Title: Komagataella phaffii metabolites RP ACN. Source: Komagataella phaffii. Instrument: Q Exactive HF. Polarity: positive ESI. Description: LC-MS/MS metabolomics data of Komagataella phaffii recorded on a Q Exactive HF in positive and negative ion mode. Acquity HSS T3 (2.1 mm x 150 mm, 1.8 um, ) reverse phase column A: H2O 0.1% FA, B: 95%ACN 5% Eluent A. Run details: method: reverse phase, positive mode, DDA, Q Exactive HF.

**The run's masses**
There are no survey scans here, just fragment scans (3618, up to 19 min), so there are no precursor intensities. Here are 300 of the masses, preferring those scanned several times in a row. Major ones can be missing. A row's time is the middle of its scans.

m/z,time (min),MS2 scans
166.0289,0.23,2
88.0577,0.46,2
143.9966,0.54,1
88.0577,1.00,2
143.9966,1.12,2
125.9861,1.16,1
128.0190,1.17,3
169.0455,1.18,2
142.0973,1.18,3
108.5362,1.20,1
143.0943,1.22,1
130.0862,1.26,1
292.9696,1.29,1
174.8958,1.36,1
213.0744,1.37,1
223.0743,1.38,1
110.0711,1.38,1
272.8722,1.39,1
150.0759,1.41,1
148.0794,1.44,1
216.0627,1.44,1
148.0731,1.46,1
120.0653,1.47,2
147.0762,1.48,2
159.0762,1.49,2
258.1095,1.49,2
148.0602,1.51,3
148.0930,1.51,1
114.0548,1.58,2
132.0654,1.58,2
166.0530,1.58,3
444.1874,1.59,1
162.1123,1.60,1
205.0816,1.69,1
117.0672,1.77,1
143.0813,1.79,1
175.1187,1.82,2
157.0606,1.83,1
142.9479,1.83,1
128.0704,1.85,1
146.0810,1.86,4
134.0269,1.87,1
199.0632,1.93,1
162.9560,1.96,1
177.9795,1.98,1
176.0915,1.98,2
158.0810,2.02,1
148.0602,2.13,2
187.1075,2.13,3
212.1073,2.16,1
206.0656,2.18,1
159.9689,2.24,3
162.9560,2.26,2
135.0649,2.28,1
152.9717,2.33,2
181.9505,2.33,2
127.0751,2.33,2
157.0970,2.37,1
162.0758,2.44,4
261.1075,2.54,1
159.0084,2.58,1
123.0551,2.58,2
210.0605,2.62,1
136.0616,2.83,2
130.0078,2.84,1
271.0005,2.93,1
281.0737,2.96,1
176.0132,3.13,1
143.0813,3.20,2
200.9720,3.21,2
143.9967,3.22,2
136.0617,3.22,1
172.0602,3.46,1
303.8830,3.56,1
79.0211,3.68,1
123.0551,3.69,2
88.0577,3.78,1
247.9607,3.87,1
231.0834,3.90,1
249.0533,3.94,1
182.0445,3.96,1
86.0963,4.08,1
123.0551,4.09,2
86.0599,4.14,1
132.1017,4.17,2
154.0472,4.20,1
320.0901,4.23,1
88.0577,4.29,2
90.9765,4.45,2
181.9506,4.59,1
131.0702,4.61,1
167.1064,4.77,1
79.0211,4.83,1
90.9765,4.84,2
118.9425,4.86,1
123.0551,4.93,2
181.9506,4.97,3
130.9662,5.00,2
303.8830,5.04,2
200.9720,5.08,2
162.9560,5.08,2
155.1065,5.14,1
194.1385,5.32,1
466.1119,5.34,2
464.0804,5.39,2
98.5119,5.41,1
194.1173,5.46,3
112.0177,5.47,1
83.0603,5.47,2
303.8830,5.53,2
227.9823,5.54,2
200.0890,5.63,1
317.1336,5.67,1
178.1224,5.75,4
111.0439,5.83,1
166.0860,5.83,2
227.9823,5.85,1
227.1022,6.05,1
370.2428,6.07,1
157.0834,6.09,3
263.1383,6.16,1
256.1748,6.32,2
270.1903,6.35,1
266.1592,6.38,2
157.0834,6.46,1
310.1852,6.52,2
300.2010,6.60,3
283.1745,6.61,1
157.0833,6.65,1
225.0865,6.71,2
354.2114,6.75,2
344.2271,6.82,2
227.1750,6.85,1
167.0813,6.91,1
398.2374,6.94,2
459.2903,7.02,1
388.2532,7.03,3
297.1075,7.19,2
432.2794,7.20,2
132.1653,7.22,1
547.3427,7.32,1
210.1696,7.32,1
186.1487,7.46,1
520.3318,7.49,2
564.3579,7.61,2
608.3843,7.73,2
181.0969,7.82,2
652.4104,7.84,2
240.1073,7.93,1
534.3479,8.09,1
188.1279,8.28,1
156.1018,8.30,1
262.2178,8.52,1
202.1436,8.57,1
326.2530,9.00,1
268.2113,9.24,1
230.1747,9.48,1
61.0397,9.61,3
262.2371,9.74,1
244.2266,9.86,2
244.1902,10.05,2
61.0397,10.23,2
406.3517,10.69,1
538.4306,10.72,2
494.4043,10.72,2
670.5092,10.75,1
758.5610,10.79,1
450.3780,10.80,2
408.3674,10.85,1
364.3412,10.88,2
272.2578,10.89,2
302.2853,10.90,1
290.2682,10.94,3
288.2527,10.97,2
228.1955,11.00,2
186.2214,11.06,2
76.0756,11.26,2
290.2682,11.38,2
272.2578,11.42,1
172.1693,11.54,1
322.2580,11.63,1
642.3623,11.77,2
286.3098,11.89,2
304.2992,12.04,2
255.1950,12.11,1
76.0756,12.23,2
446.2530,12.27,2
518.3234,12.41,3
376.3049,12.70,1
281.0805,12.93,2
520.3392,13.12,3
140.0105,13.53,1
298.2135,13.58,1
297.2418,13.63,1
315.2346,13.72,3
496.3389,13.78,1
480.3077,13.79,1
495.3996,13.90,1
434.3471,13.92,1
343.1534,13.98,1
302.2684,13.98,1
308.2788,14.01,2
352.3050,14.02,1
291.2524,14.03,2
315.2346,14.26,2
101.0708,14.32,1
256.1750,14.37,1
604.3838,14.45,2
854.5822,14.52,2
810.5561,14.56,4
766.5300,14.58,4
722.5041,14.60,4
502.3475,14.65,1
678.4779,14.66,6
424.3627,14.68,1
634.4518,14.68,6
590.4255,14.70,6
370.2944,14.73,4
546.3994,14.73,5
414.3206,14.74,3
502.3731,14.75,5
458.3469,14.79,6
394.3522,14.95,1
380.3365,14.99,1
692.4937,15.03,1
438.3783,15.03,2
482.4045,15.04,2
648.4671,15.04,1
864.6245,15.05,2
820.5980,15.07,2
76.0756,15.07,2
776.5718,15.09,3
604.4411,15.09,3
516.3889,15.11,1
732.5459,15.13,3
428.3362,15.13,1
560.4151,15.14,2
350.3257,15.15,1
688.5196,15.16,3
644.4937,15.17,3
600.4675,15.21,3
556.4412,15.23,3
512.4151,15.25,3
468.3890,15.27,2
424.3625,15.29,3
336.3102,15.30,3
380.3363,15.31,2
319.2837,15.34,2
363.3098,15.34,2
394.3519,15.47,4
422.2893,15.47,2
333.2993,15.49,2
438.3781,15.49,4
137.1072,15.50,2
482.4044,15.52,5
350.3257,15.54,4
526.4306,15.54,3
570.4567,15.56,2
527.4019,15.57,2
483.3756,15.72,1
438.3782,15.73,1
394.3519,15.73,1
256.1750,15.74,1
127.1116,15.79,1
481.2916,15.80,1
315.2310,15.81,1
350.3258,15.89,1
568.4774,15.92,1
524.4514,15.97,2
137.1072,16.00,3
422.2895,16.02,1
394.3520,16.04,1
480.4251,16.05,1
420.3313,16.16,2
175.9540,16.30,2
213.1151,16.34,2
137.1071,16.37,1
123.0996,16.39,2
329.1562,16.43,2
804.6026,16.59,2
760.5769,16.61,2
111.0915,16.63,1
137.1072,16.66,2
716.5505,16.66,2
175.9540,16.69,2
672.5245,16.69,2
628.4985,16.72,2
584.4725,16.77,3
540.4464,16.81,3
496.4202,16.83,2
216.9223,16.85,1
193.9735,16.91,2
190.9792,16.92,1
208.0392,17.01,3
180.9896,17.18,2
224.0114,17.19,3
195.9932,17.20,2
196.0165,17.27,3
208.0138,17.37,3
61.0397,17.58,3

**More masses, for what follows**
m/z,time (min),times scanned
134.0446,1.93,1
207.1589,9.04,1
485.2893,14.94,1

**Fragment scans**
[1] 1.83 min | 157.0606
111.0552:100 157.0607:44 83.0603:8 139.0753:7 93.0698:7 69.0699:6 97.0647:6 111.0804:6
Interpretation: Tentatively O=C(O)C(O)Cc1c[nH]cn1 (C6H8N2O3, [M+H]+). (p = 0.68).
Fragment ions:
  69.0699 C5H9+
  83.0603 C4H7N2+
  111.0552 C5H7N2O+
  157.0607 C6H9N2O3+ precursor
Candidates for C6H8N2O3 [M+H]+, with the chance of each:
  68% O=C(O)C(O)Cc1c[nH]cn1
  3% 2-hydroxy-3-(1H-pyrazol-5-yl)propanoic acid, O=C(O)C(O)Cc1ccn[nH]1
  29% not listed

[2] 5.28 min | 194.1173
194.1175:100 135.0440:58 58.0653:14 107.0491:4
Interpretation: Tentatively (4-carboxyphenyl)methyl-trimethylazanium, C[N+](C)(C)Cc1ccc(C(=O)O)cc1 (C11H16NO2, [M]+). (p = 0.58).
Fragment ions:
  58.0653 C3H8N+
  107.0491 C7H7O+
  135.0440 C8H7O2+
  194.1175 C11H16NO2+ precursor
Candidates for C11H16NO2 [M]+, with the chance of each:
  58% (4-carboxyphenyl)methyl-trimethylazanium, C[N+](C)(C)Cc1ccc(C(=O)O)cc1
  6% (3-carboxyphenyl)methyl-trimethylazanium, C[N+](C)(C)Cc1cccc(C(=O)O)c1
  36% not listed

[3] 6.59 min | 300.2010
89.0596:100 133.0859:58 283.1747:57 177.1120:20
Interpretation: [M+NH4]+ of C12H26O7: Hexaethylene glycol, OCCOCCOCCOCCOCCOCCO. (p = 0.95). Class: Organooxygen compounds.
Fragment ions:
  89.0596 C4H9O2+ (*CCOCCO)
  133.0859 C6H13O3+ (*CCOCCOCCO)
  283.1747 C12H27O7+
Candidates for C12H26O7 [M+NH4]+, with the chance of each:
  95% Hexaethylene glycol, OCCOCCOCCOCCOCCOCCO
  5% not listed

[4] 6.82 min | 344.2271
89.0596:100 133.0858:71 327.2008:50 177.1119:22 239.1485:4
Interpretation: [M+NH4]+ of C14H30O8: heptaethylene glycol, OCCOCCOCCOCCOCCOCCOCCO. (p = 0.96). Class: Organooxygen compounds.
Fragment ions:
  89.0596 C4H9O2+ (*CCOCCO)
  133.0858 C6H13O3+ (*CCOCCOCCO)
  177.1119 C8H17O4+ (*CCOCCOCCOCCO)
  239.1485 C10H23O6+ (*OCCOCCOCCOCCOCCO)
  327.2008 C14H31O8+
Candidates for C14H30O8 [M+NH4]+, with the chance of each:
  96% heptaethylene glycol, OCCOCCOCCOCCOCCOCCOCCO
  4% not listed

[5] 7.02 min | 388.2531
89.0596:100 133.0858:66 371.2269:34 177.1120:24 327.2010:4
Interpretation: [M+NH4]+ of C16H34O9: Octaethylene glycol, OCCOCCOCCOCCOCCOCCOCCOCCO. (p = 0.92). Class: Organooxygen compounds.
Fragment ions:
  89.0596 C4H9O2+ (*CCOCCO)
  133.0858 C6H13O3+ (*CCOCCOCCO)
  177.1120 C8H17O4+ (*CCOCCOCCOCCO)
  327.2010 C14H31O8+ (*OCCOCCOCCOCCOCCOCCOCCO)
  371.2269 C16H35O9+
Candidates for C16H34O9 [M+NH4]+, with the chance of each:
  92% Octaethylene glycol, OCCOCCOCCOCCOCCOCCOCCOCCO
  8% not listed

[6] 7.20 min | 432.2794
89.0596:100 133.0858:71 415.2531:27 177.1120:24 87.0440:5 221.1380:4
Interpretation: Likely Nonaethylene glycol, OCCOCCOCCOCCOCCOCCOCCOCCOCCO (C18H38O10, [M+NH4]+). (p = 0.88). Class: Organooxygen compounds.
Fragment ions:
  87.0440 C4H7O2+
  89.0596 C4H9O2+ (*CCOCCO)
  133.0858 C6H13O3+ (*CCOCCOCCO)
  177.1120 C8H17O4+ (*CCOCCOCCOCCO)
  221.1380 C10H21O5+ (*CCOCCOCCOCCOCCO)
  415.2531 C18H39O10+
Candidates for C18H38O10 [M+NH4]+, with the chance of each:
  88% Nonaethylene glycol, OCCOCCOCCOCCOCCOCCOCCOCCOCCO
  12% not listed

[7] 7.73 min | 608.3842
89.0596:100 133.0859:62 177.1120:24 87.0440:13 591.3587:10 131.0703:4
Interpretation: Level 3: C26H54O14 | [M+NH4]+ | HO-PEG13-OH or isomer | C(COCCOCCOCCOCCOCCOCCOCCO)OCCOCCOCCOCCOCCO.
Fragment ions:
  87.0440 C4H7O2+
  89.0596 C4H9O2+
  133.0859 C6H13O3+
  177.1120 C8H17O4+

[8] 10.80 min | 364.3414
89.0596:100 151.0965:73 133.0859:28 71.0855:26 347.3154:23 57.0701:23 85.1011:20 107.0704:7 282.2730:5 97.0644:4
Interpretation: Tentatively 2-[2-(2-tetradecoxyethoxy)ethoxy]ethanol, CCCCCCCCCCCCCCOCCOCCOCCO or a related isomer (C20H42O4, [M+NH4]+). (p = 0.59). Class: Organooxygen compounds.
Fragment ions:
  57.0701 C4H9+
  71.0855 C5H11+
  85.1011 C6H13+
  97.0644 C6H9O+
  107.0704 C4H11O3+
  151.0965 C6H15O4+
  347.3154 C20H43O4+

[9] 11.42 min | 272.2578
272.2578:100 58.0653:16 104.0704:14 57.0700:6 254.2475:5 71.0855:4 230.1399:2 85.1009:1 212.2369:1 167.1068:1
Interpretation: Likely 2-(Dodecyldimethylammonio)acetate, CCCCCCCCCCCC[N+](C)(C)CC(=O)[O-] or a close isomer (C16H33NO2, [M+H]+). (p = 0.81). Class: Carboxylic acids and derivatives.
Fragment ions:
  57.0700 C4H9+
  58.0653 C3H8N+
  71.0855 C5H11+
  85.1009 C6H13+
  104.0704 C4H10NO2+
  212.2369 C14H30N+
  254.2475 C16H32NO+
  272.2578 C16H34NO2+ precursor

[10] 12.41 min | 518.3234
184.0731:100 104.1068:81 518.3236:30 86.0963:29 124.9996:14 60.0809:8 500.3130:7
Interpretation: LPC 18:3, C26H48NO7P, [M+H]+; lysophosphatidylcholine by its class-specific fragments.
Fragment ions:
  60.0809 C3H10N+
  86.0963 C5H12N+
  104.1068 C5H14NO+
  124.9996 C2H6O4P+
  184.0731 C5H15NO4P+
  500.3130 C26H47NO6P+
  518.3236 C26H49NO7P+ precursor

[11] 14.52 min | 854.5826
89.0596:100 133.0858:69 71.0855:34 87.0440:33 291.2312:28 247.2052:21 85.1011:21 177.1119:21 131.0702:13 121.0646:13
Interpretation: Tentatively CCCCCCCCCc1ccc(OCCOCCOCCOCCOCCOCCOCCOCCOCCOCCOCCOCCOCCOCCO)cc1 or a related isomer (C43H80O15, [M+NH4]+). (p = 0.52). Class: Phenol ethers.
Fragment ions:
  71.0855 C5H11+
  85.1011 C6H13+
  87.0440 C4H7O2+
  89.0596 C4H9O2+
  121.0646 C8H9O+
  131.0702 C6H11O3+
  133.0858 C6H13O3+
  177.1119 C8H17O4+
  247.2052 C17H27O+
  291.2312 C19H31O2+
Candidates for C43H80O15 [M+NH4]+, with the chance of each:
  33% CCCCCCCCCc1ccc(OCCOCCOCCOCCOCCOCCOCCOCCOCCOCCOCCOCCOCCOCCO)cc1
  6% CCC(C)CCC(CC)c1ccc(OCCOCCOCCOCCOCCOCCOCCOCCOCCOCCOCCOCCOCCOCCO)cc1
  4% CCCCCCC(C)(C)c1ccc(OCCOCCOCCOCCOCCOCCOCCOCCOCCOCCOCCOCCOCCOCCO)cc1
  57% not listed

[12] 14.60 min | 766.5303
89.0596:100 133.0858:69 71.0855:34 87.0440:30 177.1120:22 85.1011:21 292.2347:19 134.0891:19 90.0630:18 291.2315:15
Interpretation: Tentatively CCCCCCCCCc1ccc(OCCOCCOCCOCCOCCOCCOCCOCCOCCOCCOCCOCCO)cc1 or a related isomer (C39H72O13, [M+NH4]+). (p = 0.52). Class: Phenol ethers.
Fragment ions:
  71.0855 C5H11+
  85.1011 C6H13+
  87.0440 C4H7O2+
  89.0596 C4H9O2+
  133.0858 C6H13O3+
  177.1120 C8H17O4+
  291.2315 C19H31O2+
Candidates for C39H72O13 [M+NH4]+, with the chance of each:
  34% CCCCCCCCCc1ccc(OCCOCCOCCOCCOCCOCCOCCOCCOCCOCCOCCOCCO)cc1
  10% CCCCCCC(C)(C)c1ccc(OCCOCCOCCOCCOCCOCCOCCOCCOCCOCCOCCOCCO)cc1
  6% CCC(C)CCC(CC)c1ccc(OCCOCCOCCOCCOCCOCCOCCOCCOCCOCCOCCOCCO)cc1
  3% CCCCC(CCCC)c1ccc(OCCOCCOCCOCCOCCOCCOCCOCCOCCOCCOCCOCCO)cc1
  47% not listed

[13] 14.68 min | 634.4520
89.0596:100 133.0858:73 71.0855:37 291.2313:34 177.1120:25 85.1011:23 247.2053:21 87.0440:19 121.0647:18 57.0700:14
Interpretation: [M+NH4]+ of Nonoxynol-9 (C33H60O10); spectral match. CCCCCCCCCc1ccc(OCCOCCOCCOCCOCCOCCOCCOCCOCCO)cc1. Compound class: Benzenoids > Phenol ethers.
Fragment ions:
  57.0700 C4H9+ (*CCCC)
  71.0855 C5H11+ (*CCCCC)
  85.1011 C6H13+ (*CCCCCC)
  87.0440 C4H7O2+
  89.0596 C4H9O2+ (*CCOCCO)
  121.0647 C8H9O+
  133.0858 C6H13O3+ (*CCOCCOCCO)
  177.1120 C8H17O4+ (*CCOCCOCCOCCO)
  247.2053 C17H27O+ (*CCOc1ccc(CCCCCCCCC)cc1)
  291.2313 C19H31O2+ (*CCOCCOc1ccc(CCCCCCCCC)cc1)

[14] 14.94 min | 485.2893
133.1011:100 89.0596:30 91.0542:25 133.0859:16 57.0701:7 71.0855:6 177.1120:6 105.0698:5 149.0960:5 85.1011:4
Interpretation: Level 3: C29H40O6 | [M+H]+ | CCCc1ccc(C2OC(C(O)CO)C3OC(c4ccc(CCC)cc4)OC(CCC)C3O2)cc1 or isomer. (Benzene and substituted derivatives).
Fragment ions:
  91.0542 C7H7+
  105.0698 C8H9+
  133.1011 C10H13+
  149.0960 C10H13O+

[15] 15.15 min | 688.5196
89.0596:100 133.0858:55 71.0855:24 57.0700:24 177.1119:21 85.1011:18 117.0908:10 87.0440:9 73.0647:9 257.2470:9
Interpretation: Tentatively CCCCCCCCCCCCOCCOCCOCCOCCOCCOCCOCCOCCOCCOCCOCCO or a related isomer (C34H70O12, [M+NH4]+). (p = 0.56). Class: Organooxygen compounds.
Fragment ions:
  57.0700 C4H9+
  71.0855 C5H11+
  73.0647 C4H9O+
  85.1011 C6H13+
  87.0440 C4H7O2+
  89.0596 C4H9O2+
  117.0908 C6H13O2+
  133.0858 C6H13O3+
  177.1119 C8H17O4+
  257.2470 C16H33O2+

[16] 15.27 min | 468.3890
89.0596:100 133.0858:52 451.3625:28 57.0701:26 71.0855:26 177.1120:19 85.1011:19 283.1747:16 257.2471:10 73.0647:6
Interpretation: Tentatively Hexaethylene glycol monododecyl ether, CCCCCCCCCCCCOCCOCCOCCOCCOCCOCCO or a related isomer (C24H50O7, [M+NH4]+). (p = 0.57). Class: Organooxygen compounds.
Fragment ions:
  57.0701 C4H9+
  71.0855 C5H11+
  73.0647 C4H9O+
  85.1011 C6H13+
  257.2471 C16H33O2+
  283.1747 C12H27O7+
  451.3625 C24H51O7+

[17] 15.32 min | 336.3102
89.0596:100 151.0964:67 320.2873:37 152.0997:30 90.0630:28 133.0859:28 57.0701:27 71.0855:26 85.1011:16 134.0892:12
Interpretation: Triethylene Glycol Monododecyl Ether, CCCCCCCCCCCCOCCOCCOCCO or a close isomer (C18H38O4, [M+NH4]+). (p = 0.94). Class: Organooxygen compounds.
Fragment ions:
  57.0701 C4H9+
  71.0855 C5H11+
  85.1011 C6H13+
  151.0964 C6H15O4+
Candidates for C18H38O4 [M+NH4]+, with the chance of each:
  38% Triethylene Glycol Monododecyl Ether, CCCCCCCCCCCCOCCOCCOCCO
  3% 2-[2-[2-(10-methylundecoxy)ethoxy]ethoxy]ethanol, CC(C)CCCCCCCCCOCCOCCOCCO
  59% not listed

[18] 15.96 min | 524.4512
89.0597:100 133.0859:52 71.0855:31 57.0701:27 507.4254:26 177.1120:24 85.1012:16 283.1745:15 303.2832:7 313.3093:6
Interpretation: Tentatively CCCCCCCCCCCCCCCCOCCOCCOCCOCCOCCOCCO or a related isomer (C28H58O7, [M+NH4]+). (p = 0.64). Class: Organooxygen compounds.
Fragment ions:
  57.0701 C4H9+
  71.0855 C5H11+
  85.1012 C6H13+
  283.1745 C12H27O7+
  507.4254 C28H59O7+

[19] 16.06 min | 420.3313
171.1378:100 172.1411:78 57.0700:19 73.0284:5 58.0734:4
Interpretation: Tentatively Triethylene glycol bis(2-ethylhexanoate), CCCCC(CC)C(=O)OCCOCCOCCOC(=O)C(CC)CCCC (C22H42O6, [M+NH4]+). (p = 0.61).
Fragment ions:
  57.0700 C4H9+
  73.0284 C3H5O2+
  171.1378 C10H19O2+
Candidates for C22H42O6 [M+NH4]+, with the chance of each:
  61% Triethylene glycol bis(2-ethylhexanoate), CCCCC(CC)C(=O)OCCOCCOCCOC(=O)C(CC)CCCC
  39% not listed

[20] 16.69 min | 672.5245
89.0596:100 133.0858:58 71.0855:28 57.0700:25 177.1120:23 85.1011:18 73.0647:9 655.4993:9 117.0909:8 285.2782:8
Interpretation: Tentatively CCCCCCCCCCCCCCOCCOCCOCCOCCOCCOCCOCCOCCOCCOCCO or a related isomer (C34H70O11, [M+NH4]+). (p = 0.59). Class: Organooxygen compounds.
Fragment ions:
  57.0700 C4H9+
  71.0855 C5H11+
  73.0647 C4H9O+
  85.1011 C6H13+
  89.0596 C4H9O2+
  117.0909 C6H13O2+
  133.0858 C6H13O3+
  177.1120 C8H17O4+
  285.2782 C18H37O2+
  655.4993 C34H71O11+

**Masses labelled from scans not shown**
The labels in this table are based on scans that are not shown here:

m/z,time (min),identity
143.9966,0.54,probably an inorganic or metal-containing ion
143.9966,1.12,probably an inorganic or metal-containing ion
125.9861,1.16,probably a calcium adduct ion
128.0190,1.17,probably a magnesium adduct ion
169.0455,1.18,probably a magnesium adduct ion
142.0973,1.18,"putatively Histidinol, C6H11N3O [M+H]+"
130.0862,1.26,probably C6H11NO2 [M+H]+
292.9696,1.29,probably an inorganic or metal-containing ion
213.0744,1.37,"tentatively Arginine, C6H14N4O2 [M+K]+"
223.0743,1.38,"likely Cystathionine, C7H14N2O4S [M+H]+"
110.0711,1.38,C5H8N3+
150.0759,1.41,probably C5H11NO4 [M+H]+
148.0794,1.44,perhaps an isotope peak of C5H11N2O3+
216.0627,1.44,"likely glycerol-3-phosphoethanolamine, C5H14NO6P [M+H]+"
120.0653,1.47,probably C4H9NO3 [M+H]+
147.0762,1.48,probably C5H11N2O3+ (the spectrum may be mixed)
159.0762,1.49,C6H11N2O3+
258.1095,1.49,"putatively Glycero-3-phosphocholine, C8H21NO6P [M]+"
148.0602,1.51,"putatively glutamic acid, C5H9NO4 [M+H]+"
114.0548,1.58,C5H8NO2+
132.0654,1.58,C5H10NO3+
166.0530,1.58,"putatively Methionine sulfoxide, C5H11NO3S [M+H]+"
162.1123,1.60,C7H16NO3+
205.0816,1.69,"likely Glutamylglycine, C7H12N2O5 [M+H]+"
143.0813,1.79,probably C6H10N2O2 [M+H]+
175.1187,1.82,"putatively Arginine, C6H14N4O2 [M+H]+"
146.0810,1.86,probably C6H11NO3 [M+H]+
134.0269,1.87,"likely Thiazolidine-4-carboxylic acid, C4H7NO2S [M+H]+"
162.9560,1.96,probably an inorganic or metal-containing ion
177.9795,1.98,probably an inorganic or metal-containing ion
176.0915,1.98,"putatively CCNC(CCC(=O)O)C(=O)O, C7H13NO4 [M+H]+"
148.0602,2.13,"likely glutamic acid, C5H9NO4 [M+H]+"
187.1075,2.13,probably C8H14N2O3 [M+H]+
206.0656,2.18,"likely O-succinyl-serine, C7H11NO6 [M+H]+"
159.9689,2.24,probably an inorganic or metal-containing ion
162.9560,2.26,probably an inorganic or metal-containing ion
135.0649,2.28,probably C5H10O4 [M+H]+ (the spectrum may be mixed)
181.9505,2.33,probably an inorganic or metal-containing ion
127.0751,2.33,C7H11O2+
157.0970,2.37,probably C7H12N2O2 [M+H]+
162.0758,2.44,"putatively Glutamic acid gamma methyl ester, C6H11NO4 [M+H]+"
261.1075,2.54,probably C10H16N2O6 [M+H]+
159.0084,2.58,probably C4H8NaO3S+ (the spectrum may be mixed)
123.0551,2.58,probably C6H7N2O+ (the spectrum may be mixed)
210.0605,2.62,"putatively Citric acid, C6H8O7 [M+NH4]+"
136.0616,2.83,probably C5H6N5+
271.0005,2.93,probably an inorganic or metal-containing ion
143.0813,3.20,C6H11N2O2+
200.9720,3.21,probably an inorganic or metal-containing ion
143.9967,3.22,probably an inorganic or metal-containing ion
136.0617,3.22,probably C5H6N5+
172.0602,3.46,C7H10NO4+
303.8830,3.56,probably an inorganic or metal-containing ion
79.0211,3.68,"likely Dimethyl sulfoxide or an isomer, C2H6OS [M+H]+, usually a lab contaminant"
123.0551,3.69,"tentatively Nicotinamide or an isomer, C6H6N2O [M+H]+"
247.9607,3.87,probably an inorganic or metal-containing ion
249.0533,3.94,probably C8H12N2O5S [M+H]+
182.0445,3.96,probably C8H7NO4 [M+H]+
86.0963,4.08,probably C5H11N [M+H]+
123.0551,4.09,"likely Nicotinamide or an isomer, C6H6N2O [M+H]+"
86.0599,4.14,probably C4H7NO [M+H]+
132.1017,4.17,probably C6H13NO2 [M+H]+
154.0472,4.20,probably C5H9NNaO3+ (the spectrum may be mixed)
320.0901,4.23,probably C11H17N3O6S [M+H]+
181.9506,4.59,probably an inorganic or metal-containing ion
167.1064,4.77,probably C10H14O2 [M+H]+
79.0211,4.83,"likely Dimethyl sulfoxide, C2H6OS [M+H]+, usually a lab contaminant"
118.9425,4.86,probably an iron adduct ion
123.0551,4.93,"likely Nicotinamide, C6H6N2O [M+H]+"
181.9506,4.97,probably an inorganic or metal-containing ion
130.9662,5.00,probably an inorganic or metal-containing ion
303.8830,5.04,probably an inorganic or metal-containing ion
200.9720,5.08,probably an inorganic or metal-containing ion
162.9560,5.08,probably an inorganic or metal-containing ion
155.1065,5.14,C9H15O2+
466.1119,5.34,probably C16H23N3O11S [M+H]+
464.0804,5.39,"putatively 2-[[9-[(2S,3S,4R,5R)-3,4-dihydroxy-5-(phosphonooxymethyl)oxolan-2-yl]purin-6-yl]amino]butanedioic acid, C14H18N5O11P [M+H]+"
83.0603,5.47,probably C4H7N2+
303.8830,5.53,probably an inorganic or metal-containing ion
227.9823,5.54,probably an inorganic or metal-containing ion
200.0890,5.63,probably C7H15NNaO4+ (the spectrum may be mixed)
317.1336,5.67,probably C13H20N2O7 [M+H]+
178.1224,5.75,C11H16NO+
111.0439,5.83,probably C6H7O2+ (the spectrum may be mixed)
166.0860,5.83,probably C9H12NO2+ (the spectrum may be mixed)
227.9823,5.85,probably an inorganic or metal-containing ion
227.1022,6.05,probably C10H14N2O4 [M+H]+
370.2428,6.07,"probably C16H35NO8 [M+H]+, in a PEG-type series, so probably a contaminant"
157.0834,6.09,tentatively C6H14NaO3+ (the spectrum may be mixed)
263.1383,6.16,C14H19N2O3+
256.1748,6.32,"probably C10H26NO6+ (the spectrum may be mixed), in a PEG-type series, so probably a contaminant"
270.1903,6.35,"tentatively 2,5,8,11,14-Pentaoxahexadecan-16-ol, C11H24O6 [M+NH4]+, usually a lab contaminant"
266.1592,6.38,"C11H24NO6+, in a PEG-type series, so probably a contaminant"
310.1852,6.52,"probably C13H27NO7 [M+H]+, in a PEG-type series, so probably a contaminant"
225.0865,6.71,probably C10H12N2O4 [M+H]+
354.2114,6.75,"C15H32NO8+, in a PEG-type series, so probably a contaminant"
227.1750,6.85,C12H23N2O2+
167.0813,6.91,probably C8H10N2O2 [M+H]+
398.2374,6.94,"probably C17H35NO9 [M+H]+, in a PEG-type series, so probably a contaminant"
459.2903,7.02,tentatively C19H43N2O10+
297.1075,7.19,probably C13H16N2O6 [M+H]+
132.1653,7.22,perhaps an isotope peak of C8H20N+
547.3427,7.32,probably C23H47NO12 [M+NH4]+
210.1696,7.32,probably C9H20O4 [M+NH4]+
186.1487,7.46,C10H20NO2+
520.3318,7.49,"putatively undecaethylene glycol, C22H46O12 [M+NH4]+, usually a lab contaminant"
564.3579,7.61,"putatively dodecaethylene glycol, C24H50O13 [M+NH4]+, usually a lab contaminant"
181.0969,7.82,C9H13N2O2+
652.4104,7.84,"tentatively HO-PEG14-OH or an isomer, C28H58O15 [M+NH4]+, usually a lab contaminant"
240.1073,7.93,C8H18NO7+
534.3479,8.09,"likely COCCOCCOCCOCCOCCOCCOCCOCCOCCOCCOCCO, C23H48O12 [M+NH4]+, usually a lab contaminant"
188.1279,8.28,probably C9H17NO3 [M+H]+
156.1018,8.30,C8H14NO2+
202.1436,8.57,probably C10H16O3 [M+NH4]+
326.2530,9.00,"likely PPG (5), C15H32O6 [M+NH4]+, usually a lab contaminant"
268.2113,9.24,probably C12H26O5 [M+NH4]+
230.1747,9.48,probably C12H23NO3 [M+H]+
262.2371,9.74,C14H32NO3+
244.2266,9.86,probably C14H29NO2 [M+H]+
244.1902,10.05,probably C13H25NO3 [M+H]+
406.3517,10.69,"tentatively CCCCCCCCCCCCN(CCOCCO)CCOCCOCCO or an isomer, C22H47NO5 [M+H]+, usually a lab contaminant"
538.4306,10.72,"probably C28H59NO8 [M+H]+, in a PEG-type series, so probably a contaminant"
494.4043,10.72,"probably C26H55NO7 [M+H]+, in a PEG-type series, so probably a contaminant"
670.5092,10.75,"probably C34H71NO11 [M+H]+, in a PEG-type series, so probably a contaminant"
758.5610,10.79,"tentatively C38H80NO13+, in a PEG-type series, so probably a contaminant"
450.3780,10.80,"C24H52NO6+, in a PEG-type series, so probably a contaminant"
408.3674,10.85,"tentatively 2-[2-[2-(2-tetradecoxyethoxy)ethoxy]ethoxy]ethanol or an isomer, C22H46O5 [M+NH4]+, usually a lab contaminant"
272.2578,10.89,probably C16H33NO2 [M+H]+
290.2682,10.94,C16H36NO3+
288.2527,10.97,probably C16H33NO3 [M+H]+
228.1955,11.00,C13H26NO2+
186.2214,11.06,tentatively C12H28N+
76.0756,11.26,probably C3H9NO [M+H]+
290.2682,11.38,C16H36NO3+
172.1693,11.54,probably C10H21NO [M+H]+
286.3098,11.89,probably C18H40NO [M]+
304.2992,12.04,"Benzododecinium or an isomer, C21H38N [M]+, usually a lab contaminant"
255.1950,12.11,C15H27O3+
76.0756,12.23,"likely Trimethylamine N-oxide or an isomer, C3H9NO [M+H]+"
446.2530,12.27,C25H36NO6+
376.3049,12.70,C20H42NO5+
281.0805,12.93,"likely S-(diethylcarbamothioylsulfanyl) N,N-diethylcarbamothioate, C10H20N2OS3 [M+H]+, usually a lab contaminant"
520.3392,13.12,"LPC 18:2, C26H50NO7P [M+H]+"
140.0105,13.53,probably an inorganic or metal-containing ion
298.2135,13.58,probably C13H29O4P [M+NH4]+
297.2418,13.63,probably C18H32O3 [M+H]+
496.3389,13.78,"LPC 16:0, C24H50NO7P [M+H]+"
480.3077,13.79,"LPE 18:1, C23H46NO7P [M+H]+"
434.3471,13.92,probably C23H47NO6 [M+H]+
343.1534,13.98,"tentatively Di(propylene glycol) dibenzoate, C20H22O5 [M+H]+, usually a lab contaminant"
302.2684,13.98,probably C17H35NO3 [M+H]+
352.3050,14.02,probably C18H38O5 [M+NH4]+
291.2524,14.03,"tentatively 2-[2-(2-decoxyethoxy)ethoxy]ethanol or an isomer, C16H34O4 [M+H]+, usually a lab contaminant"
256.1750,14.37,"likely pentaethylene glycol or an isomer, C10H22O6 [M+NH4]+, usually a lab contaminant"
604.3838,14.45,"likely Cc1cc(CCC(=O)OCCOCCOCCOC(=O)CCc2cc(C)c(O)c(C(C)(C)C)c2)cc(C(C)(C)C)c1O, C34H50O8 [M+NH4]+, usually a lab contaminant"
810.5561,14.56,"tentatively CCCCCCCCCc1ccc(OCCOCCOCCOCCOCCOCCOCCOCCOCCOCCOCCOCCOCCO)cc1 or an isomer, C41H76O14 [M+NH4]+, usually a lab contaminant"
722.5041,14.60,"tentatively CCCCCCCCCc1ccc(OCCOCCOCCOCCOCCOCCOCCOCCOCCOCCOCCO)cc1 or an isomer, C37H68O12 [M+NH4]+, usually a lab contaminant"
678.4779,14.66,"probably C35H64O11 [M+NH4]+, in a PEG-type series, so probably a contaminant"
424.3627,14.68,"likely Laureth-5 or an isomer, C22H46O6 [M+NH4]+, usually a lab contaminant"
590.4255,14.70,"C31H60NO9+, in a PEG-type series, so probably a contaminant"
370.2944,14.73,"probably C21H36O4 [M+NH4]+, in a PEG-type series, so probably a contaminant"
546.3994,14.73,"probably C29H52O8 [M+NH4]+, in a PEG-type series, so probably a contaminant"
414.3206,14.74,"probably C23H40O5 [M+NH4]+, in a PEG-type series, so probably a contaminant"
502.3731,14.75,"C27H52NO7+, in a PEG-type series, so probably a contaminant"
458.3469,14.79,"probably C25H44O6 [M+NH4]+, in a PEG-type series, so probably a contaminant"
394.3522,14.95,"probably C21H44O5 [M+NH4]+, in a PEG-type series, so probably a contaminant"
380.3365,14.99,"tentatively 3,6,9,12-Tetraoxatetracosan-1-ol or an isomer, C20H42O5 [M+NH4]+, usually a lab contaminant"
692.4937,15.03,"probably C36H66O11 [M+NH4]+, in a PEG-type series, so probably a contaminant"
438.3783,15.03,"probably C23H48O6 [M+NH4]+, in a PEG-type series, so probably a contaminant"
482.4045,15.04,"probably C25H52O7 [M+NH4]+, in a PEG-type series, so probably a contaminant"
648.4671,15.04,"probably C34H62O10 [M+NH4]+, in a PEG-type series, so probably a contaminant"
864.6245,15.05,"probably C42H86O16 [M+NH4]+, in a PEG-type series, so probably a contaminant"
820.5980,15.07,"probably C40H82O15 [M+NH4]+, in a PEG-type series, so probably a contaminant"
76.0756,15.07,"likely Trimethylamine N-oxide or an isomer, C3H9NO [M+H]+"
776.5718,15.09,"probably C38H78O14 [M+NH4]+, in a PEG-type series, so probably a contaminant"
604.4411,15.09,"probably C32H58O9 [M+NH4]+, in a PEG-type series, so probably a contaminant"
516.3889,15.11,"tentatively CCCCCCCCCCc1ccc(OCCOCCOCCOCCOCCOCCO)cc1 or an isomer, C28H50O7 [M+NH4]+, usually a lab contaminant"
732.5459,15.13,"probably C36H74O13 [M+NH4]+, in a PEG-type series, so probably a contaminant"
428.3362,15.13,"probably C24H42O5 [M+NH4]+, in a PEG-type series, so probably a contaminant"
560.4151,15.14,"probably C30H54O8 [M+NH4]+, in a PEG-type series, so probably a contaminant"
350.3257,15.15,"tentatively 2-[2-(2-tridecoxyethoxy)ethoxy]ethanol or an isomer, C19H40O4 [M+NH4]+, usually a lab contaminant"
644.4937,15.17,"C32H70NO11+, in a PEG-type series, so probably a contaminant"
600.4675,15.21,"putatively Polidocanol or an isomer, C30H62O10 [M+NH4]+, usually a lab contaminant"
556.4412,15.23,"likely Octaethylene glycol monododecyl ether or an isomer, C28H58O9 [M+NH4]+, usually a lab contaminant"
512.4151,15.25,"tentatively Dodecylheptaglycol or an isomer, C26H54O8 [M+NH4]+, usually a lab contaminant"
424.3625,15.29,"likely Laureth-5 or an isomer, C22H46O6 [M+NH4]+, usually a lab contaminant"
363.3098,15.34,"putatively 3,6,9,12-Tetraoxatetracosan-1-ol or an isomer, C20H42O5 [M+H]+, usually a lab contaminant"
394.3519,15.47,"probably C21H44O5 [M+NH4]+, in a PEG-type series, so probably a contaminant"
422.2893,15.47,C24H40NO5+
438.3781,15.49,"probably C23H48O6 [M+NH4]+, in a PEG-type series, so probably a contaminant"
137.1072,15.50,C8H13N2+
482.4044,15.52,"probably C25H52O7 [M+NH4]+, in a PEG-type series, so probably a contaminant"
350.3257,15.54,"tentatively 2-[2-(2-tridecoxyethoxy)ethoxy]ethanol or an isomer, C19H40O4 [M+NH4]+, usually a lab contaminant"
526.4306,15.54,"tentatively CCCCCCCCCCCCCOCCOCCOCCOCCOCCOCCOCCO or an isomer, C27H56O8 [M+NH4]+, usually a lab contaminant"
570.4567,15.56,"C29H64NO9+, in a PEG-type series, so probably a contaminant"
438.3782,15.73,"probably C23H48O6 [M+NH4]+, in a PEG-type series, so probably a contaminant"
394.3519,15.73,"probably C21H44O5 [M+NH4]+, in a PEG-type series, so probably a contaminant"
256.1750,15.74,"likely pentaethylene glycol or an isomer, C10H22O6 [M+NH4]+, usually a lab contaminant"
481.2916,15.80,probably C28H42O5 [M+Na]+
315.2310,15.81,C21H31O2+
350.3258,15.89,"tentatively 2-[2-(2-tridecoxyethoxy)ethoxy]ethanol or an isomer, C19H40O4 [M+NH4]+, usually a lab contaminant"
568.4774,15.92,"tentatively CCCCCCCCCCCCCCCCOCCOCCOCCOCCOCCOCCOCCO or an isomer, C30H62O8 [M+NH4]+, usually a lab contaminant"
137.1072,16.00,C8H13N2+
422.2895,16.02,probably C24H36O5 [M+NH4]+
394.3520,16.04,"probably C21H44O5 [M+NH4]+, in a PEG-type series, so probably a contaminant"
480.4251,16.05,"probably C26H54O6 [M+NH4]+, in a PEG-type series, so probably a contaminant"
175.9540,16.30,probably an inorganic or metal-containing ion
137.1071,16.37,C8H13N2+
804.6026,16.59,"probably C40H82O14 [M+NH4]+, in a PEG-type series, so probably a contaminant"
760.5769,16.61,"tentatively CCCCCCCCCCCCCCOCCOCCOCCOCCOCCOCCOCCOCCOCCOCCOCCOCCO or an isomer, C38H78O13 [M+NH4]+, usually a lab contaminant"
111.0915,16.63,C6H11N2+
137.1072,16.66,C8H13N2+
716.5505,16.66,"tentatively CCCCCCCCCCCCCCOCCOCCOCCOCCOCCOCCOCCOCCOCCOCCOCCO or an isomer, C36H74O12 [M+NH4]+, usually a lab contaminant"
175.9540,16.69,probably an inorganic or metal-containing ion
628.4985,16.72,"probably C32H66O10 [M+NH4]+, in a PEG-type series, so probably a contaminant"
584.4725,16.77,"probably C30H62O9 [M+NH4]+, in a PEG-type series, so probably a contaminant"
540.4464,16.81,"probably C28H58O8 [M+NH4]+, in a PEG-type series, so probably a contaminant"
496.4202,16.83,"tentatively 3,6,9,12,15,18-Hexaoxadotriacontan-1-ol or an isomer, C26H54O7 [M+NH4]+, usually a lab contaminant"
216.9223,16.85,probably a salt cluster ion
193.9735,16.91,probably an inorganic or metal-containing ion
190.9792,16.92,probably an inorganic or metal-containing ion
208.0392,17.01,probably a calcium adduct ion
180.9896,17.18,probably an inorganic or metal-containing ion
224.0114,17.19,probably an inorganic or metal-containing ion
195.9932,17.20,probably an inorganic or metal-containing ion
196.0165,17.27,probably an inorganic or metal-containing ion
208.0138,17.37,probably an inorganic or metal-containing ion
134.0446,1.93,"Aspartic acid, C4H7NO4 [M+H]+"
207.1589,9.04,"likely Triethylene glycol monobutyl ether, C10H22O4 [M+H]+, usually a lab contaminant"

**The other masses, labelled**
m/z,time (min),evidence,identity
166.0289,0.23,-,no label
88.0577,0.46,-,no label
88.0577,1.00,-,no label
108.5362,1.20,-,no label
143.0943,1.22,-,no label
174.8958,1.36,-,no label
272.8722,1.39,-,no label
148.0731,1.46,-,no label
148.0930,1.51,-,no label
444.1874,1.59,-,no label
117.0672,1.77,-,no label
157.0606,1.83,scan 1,"tentatively O=C(O)C(O)Cc1c[nH]cn1, C6H8N2O3 [M+H]+"
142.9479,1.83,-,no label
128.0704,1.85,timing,probably [M+H-H2O]+ of the molecule that gives 146.0810 (C6H11NO3)
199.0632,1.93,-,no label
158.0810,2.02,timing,probably [M+H-H2O]+ of the molecule that gives 176.0915 (putatively CCNC(CCC(=O)O)C(=O)O)
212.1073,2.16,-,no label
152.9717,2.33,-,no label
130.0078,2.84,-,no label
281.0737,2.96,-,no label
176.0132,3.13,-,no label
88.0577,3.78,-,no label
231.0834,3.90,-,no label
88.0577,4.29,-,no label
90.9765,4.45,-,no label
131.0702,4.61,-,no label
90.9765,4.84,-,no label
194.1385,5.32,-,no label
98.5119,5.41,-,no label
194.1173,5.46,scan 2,"tentatively (4-carboxyphenyl)methyl-trimethylazanium, C11H16NO2 [M]+, usually a lab contaminant"
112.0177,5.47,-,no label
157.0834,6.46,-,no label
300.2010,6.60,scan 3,"Hexaethylene glycol, C12H26O7 [M+NH4]+, usually a lab contaminant"
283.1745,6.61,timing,"probably [M+H]+ of the molecule that gives 300.2010 (Hexaethylene glycol), usually a lab contaminant"
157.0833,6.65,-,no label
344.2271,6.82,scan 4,"heptaethylene glycol, C14H30O8 [M+NH4]+, usually a lab contaminant"
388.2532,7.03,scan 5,"Octaethylene glycol, C16H34O9 [M+NH4]+, usually a lab contaminant"
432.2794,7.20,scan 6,"likely Nonaethylene glycol, C18H38O10 [M+NH4]+, usually a lab contaminant"
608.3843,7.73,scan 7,"tentatively HO-PEG13-OH or an isomer, C26H54O14 [M+NH4]+, usually a lab contaminant"
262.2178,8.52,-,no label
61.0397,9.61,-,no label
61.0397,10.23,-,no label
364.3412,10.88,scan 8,"tentatively 2-[2-(2-tetradecoxyethoxy)ethoxy]ethanol or an isomer, C20H42O4 [M+NH4]+, usually a lab contaminant"
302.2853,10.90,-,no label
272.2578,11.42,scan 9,"likely 2-(Dodecyldimethylammonio)acetate or an isomer, C16H33NO2 [M+H]+, usually a lab contaminant"
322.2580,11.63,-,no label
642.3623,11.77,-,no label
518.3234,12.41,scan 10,"LPC 18:3, C26H48NO7P [M+H]+"
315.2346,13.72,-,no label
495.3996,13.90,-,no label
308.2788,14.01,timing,"probably [M+NH4]+ of the molecule that gives 291.2524 (tentatively 2-[2-(2-decoxyethoxy)ethoxy]ethanol or an isomer), usually a lab contaminant"
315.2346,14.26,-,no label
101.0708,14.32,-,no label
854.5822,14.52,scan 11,"tentatively CCCCCCCCCc1ccc(OCCOCCOCCOCCOCCOCCOCCOCCOCCOCCOCCOCCOCCOCCO)cc1 or an isomer, C43H80O15 [M+NH4]+, usually a lab contaminant"
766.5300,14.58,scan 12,"tentatively CCCCCCCCCc1ccc(OCCOCCOCCOCCOCCOCCOCCOCCOCCOCCOCCOCCO)cc1 or an isomer, C39H72O13 [M+NH4]+, usually a lab contaminant"
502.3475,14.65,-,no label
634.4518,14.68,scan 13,"putatively Nonoxynol-9, C33H60O10 [M+NH4]+, usually a lab contaminant"
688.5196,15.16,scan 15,"tentatively CCCCCCCCCCCCOCCOCCOCCOCCOCCOCCOCCOCCOCCOCCOCCO or an isomer, C34H70O12 [M+NH4]+, usually a lab contaminant"
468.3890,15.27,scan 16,"tentatively Hexaethylene glycol monododecyl ether or an isomer, C24H50O7 [M+NH4]+, usually a lab contaminant"
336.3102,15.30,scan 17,"Triethylene Glycol Monododecyl Ether or an isomer, C18H38O4 [M+NH4]+, usually a lab contaminant"
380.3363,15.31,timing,"probably [M+NH4]+ of the molecule that gives 363.3098 (putatively 3,6,9,12-Tetraoxatetracosan-1-ol or an isomer), usually a lab contaminant"
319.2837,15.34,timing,"probably [M+H]+ of the molecule that gives 336.3102 (Triethylene Glycol Monododecyl Ether or an isomer), usually a lab contaminant"
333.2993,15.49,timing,"probably [M+H]+ of the molecule that gives 350.3257 (tentatively 2-[2-(2-tridecoxyethoxy)ethoxy]ethanol or an isomer), usually a lab contaminant"
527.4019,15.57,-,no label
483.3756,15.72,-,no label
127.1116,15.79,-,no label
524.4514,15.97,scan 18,"tentatively CCCCCCCCCCCCCCCCOCCOCCOCCOCCOCCOCCO or an isomer, C28H58O7 [M+NH4]+, usually a lab contaminant"
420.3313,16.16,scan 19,"tentatively Triethylene glycol bis(2-ethylhexanoate), C22H42O6 [M+NH4]+, usually a lab contaminant"
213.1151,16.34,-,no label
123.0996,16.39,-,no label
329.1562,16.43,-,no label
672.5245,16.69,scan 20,"tentatively CCCCCCCCCCCCCCOCCOCCOCCOCCOCCOCCOCCOCCOCCOCCO or an isomer, C34H70O11 [M+NH4]+, usually a lab contaminant"
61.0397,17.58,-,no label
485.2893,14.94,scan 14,"tentatively CCCc1ccc(C2OC(C(O)CO)C3OC(c4ccc(CCC)cc4)OC(CCC)C3O2)cc1 or an isomer, C29H40O6 [M+H]+"

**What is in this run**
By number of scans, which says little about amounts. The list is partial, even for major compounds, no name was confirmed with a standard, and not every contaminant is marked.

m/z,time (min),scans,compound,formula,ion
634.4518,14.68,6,"putatively Nonoxynol-9, usually a lab contaminant",C33H60O10,[M+NH4]+
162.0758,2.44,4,putatively Glutamic acid gamma methyl ester,C6H11NO4,[M+H]+
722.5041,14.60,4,"tentatively CCCCCCCCCc1ccc(OCCOCCOCCOCCOCCOCCOCCOCCOCCOCCOCCO)cc1 or an isomer, usually a lab contaminant",C37H68O12,[M+NH4]+
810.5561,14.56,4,"tentatively CCCCCCCCCc1ccc(OCCOCCOCCOCCOCCOCCOCCOCCOCCOCCOCCOCCOCCO)cc1 or an isomer, usually a lab contaminant",C41H76O14,[M+NH4]+
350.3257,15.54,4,"tentatively 2-[2-(2-tridecoxyethoxy)ethoxy]ethanol or an isomer, usually a lab contaminant",C19H40O4,[M+NH4]+
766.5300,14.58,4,"tentatively CCCCCCCCCc1ccc(OCCOCCOCCOCCOCCOCCOCCOCCOCCOCCOCCOCCO)cc1 or an isomer, usually a lab contaminant",C39H72O13,[M+NH4]+
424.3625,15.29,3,"likely Laureth-5 or an isomer, usually a lab contaminant",C22H46O6,[M+NH4]+
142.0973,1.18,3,putatively Histidinol,C6H11N3O,[M+H]+
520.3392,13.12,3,LPC 18:2,C26H50NO7P,[M+H]+
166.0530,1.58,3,putatively Methionine sulfoxide,C5H11NO3S,[M+H]+
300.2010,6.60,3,"Hexaethylene glycol, usually a lab contaminant",C12H26O7,[M+NH4]+
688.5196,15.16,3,"tentatively CCCCCCCCCCCCOCCOCCOCCOCCOCCOCCOCCOCCOCCOCCOCCO or an isomer, usually a lab contaminant",C34H70O12,[M+NH4]+
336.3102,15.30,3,"Triethylene Glycol Monododecyl Ether or an isomer, usually a lab contaminant",C18H38O4,[M+NH4]+
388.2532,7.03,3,"Octaethylene glycol, usually a lab contaminant",C16H34O9,[M+NH4]+
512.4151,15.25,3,"tentatively Dodecylheptaglycol or an isomer, usually a lab contaminant",C26H54O8,[M+NH4]+
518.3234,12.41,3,LPC 18:3,C26H48NO7P,[M+H]+
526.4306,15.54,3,"tentatively CCCCCCCCCCCCCOCCOCCOCCOCCOCCOCCOCCO or an isomer, usually a lab contaminant",C27H56O8,[M+NH4]+
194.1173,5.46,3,"tentatively (4-carboxyphenyl)methyl-trimethylazanium, usually a lab contaminant",C11H16NO2,[M]+
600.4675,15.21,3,"putatively Polidocanol or an isomer, usually a lab contaminant",C30H62O10,[M+NH4]+
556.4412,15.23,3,"likely Octaethylene glycol monododecyl ether or an isomer, usually a lab contaminant",C28H58O9,[M+NH4]+
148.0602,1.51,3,putatively glutamic acid,C5H9NO4,[M+H]+
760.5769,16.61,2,"tentatively CCCCCCCCCCCCCCOCCOCCOCCOCCOCCOCCOCCOCCOCCOCCOCCOCCO or an isomer, usually a lab contaminant",C38H78O13,[M+NH4]+
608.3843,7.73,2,"tentatively HO-PEG13-OH or an isomer, usually a lab contaminant",C26H54O14,[M+NH4]+
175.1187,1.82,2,putatively Arginine,C6H14N4O2,[M+H]+
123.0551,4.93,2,likely Nicotinamide,C6H6N2O,[M+H]+
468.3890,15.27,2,"tentatively Hexaethylene glycol monododecyl ether or an isomer, usually a lab contaminant",C24H50O7,[M+NH4]+
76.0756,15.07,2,likely Trimethylamine N-oxide or an isomer,C3H9NO,[M+H]+
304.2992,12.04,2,"Benzododecinium or an isomer, usually a lab contaminant",C21H38N,[M]+
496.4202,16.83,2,"tentatively 3,6,9,12,15,18-Hexaoxadotriacontan-1-ol or an isomer, usually a lab contaminant",C26H54O7,[M+NH4]+
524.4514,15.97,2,"tentatively CCCCCCCCCCCCCCCCOCCOCCOCCOCCOCCOCCO or an isomer, usually a lab contaminant",C28H58O7,[M+NH4]+
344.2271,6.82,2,"heptaethylene glycol, usually a lab contaminant",C14H30O8,[M+NH4]+
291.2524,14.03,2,"tentatively 2-[2-(2-decoxyethoxy)ethoxy]ethanol or an isomer, usually a lab contaminant",C16H34O4,[M+H]+
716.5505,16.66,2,"tentatively CCCCCCCCCCCCCCOCCOCCOCCOCCOCCOCCOCCOCCOCCOCCOCCO or an isomer, usually a lab contaminant",C36H74O12,[M+NH4]+
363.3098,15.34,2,"putatively 3,6,9,12-Tetraoxatetracosan-1-ol or an isomer, usually a lab contaminant",C20H42O5,[M+H]+
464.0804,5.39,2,"putatively 2-[[9-[(2S,3S,4R,5R)-3,4-dihydroxy-5-(phosphonooxymethyl)oxolan-2-yl]purin-6-yl]amino]butanedioic acid",C14H18N5O11P,[M+H]+
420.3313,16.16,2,"tentatively Triethylene glycol bis(2-ethylhexanoate), usually a lab contaminant",C22H42O6,[M+NH4]+
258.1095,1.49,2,putatively Glycero-3-phosphocholine,C8H21NO6P,[M]+
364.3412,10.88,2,"tentatively 2-[2-(2-tetradecoxyethoxy)ethoxy]ethanol or an isomer, usually a lab contaminant",C20H42O4,[M+NH4]+
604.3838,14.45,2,"likely Cc1cc(CCC(=O)OCCOCCOCCOC(=O)CCc2cc(C)c(O)c(C(C)(C)C)c2)cc(C(C)(C)C)c1O, usually a lab contaminant",C34H50O8,[M+NH4]+
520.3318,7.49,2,"putatively undecaethylene glycol, usually a lab contaminant",C22H46O12,[M+NH4]+
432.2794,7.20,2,"likely Nonaethylene glycol, usually a lab contaminant",C18H38O10,[M+NH4]+
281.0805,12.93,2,"likely S-(diethylcarbamothioylsulfanyl) N,N-diethylcarbamothioate, usually a lab contaminant",C10H20N2OS3,[M+H]+
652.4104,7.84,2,"tentatively HO-PEG14-OH or an isomer, usually a lab contaminant",C28H58O15,[M+NH4]+
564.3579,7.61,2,"putatively dodecaethylene glycol, usually a lab contaminant",C24H50O13,[M+NH4]+
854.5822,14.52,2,"tentatively CCCCCCCCCc1ccc(OCCOCCOCCOCCOCCOCCOCCOCCOCCOCCOCCOCCOCCOCCO)cc1 or an isomer, usually a lab contaminant",C43H80O15,[M+NH4]+
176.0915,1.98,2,putatively CCNC(CCC(=O)O)C(=O)O,C7H13NO4,[M+H]+
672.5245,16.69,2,"tentatively CCCCCCCCCCCCCCOCCOCCOCCOCCOCCOCCOCCOCCOCCOCCO or an isomer, usually a lab contaminant",C34H70O11,[M+NH4]+
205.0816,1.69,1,likely Glutamylglycine,C7H12N2O5,[M+H]+
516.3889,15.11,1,"tentatively CCCCCCCCCCc1ccc(OCCOCCOCCOCCOCCOCCO)cc1 or an isomer, usually a lab contaminant",C28H50O7,[M+NH4]+
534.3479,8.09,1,"likely COCCOCCOCCOCCOCCOCCOCCOCCOCCOCCOCCO, usually a lab contaminant",C23H48O12,[M+NH4]+
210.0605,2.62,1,putatively Citric acid,C6H8O7,[M+NH4]+
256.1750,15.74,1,"likely pentaethylene glycol or an isomer, usually a lab contaminant",C10H22O6,[M+NH4]+
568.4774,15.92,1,"tentatively CCCCCCCCCCCCCCCCOCCOCCOCCOCCOCCOCCOCCO or an isomer, usually a lab contaminant",C30H62O8,[M+NH4]+
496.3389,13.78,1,LPC 16:0,C24H50NO7P,[M+H]+
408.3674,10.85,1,"tentatively 2-[2-[2-(2-tetradecoxyethoxy)ethoxy]ethoxy]ethanol or an isomer, usually a lab contaminant",C22H46O5,[M+NH4]+
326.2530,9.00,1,"likely PPG (5), usually a lab contaminant",C15H32O6,[M+NH4]+
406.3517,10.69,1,"tentatively CCCCCCCCCCCCN(CCOCCO)CCOCCOCCO or an isomer, usually a lab contaminant",C22H47NO5,[M+H]+
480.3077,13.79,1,LPE 18:1,C23H46NO7P,[M+H]+
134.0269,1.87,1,likely Thiazolidine-4-carboxylic acid,C4H7NO2S,[M+H]+
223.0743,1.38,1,likely Cystathionine,C7H14N2O4S,[M+H]+
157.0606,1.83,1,tentatively O=C(O)C(O)Cc1c[nH]cn1,C6H8N2O3,[M+H]+
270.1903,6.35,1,"tentatively 2,5,8,11,14-Pentaoxahexadecan-16-ol, usually a lab contaminant",C11H24O6,[M+NH4]+
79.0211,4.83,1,"likely Dimethyl sulfoxide, usually a lab contaminant",C2H6OS,[M+H]+
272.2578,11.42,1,"likely 2-(Dodecyldimethylammonio)acetate or an isomer, usually a lab contaminant",C16H33NO2,[M+H]+
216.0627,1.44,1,likely glycerol-3-phosphoethanolamine,C5H14NO6P,[M+H]+
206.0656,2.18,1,likely O-succinyl-serine,C7H11NO6,[M+H]+
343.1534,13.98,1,"tentatively Di(propylene glycol) dibenzoate, usually a lab contaminant",C20H22O5,[M+H]+
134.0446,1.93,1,Aspartic acid,C4H7NO4,[M+H]+
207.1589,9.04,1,"likely Triethylene glycol monobutyl ether, usually a lab contaminant",C10H22O4,[M+H]+
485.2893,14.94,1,tentatively CCCc1ccc(C2OC(C(O)CO)C3OC(c4ccc(CCC)cc4)OC(CCC)C3O2)cc1 or an isomer,C29H40O6,[M+H]+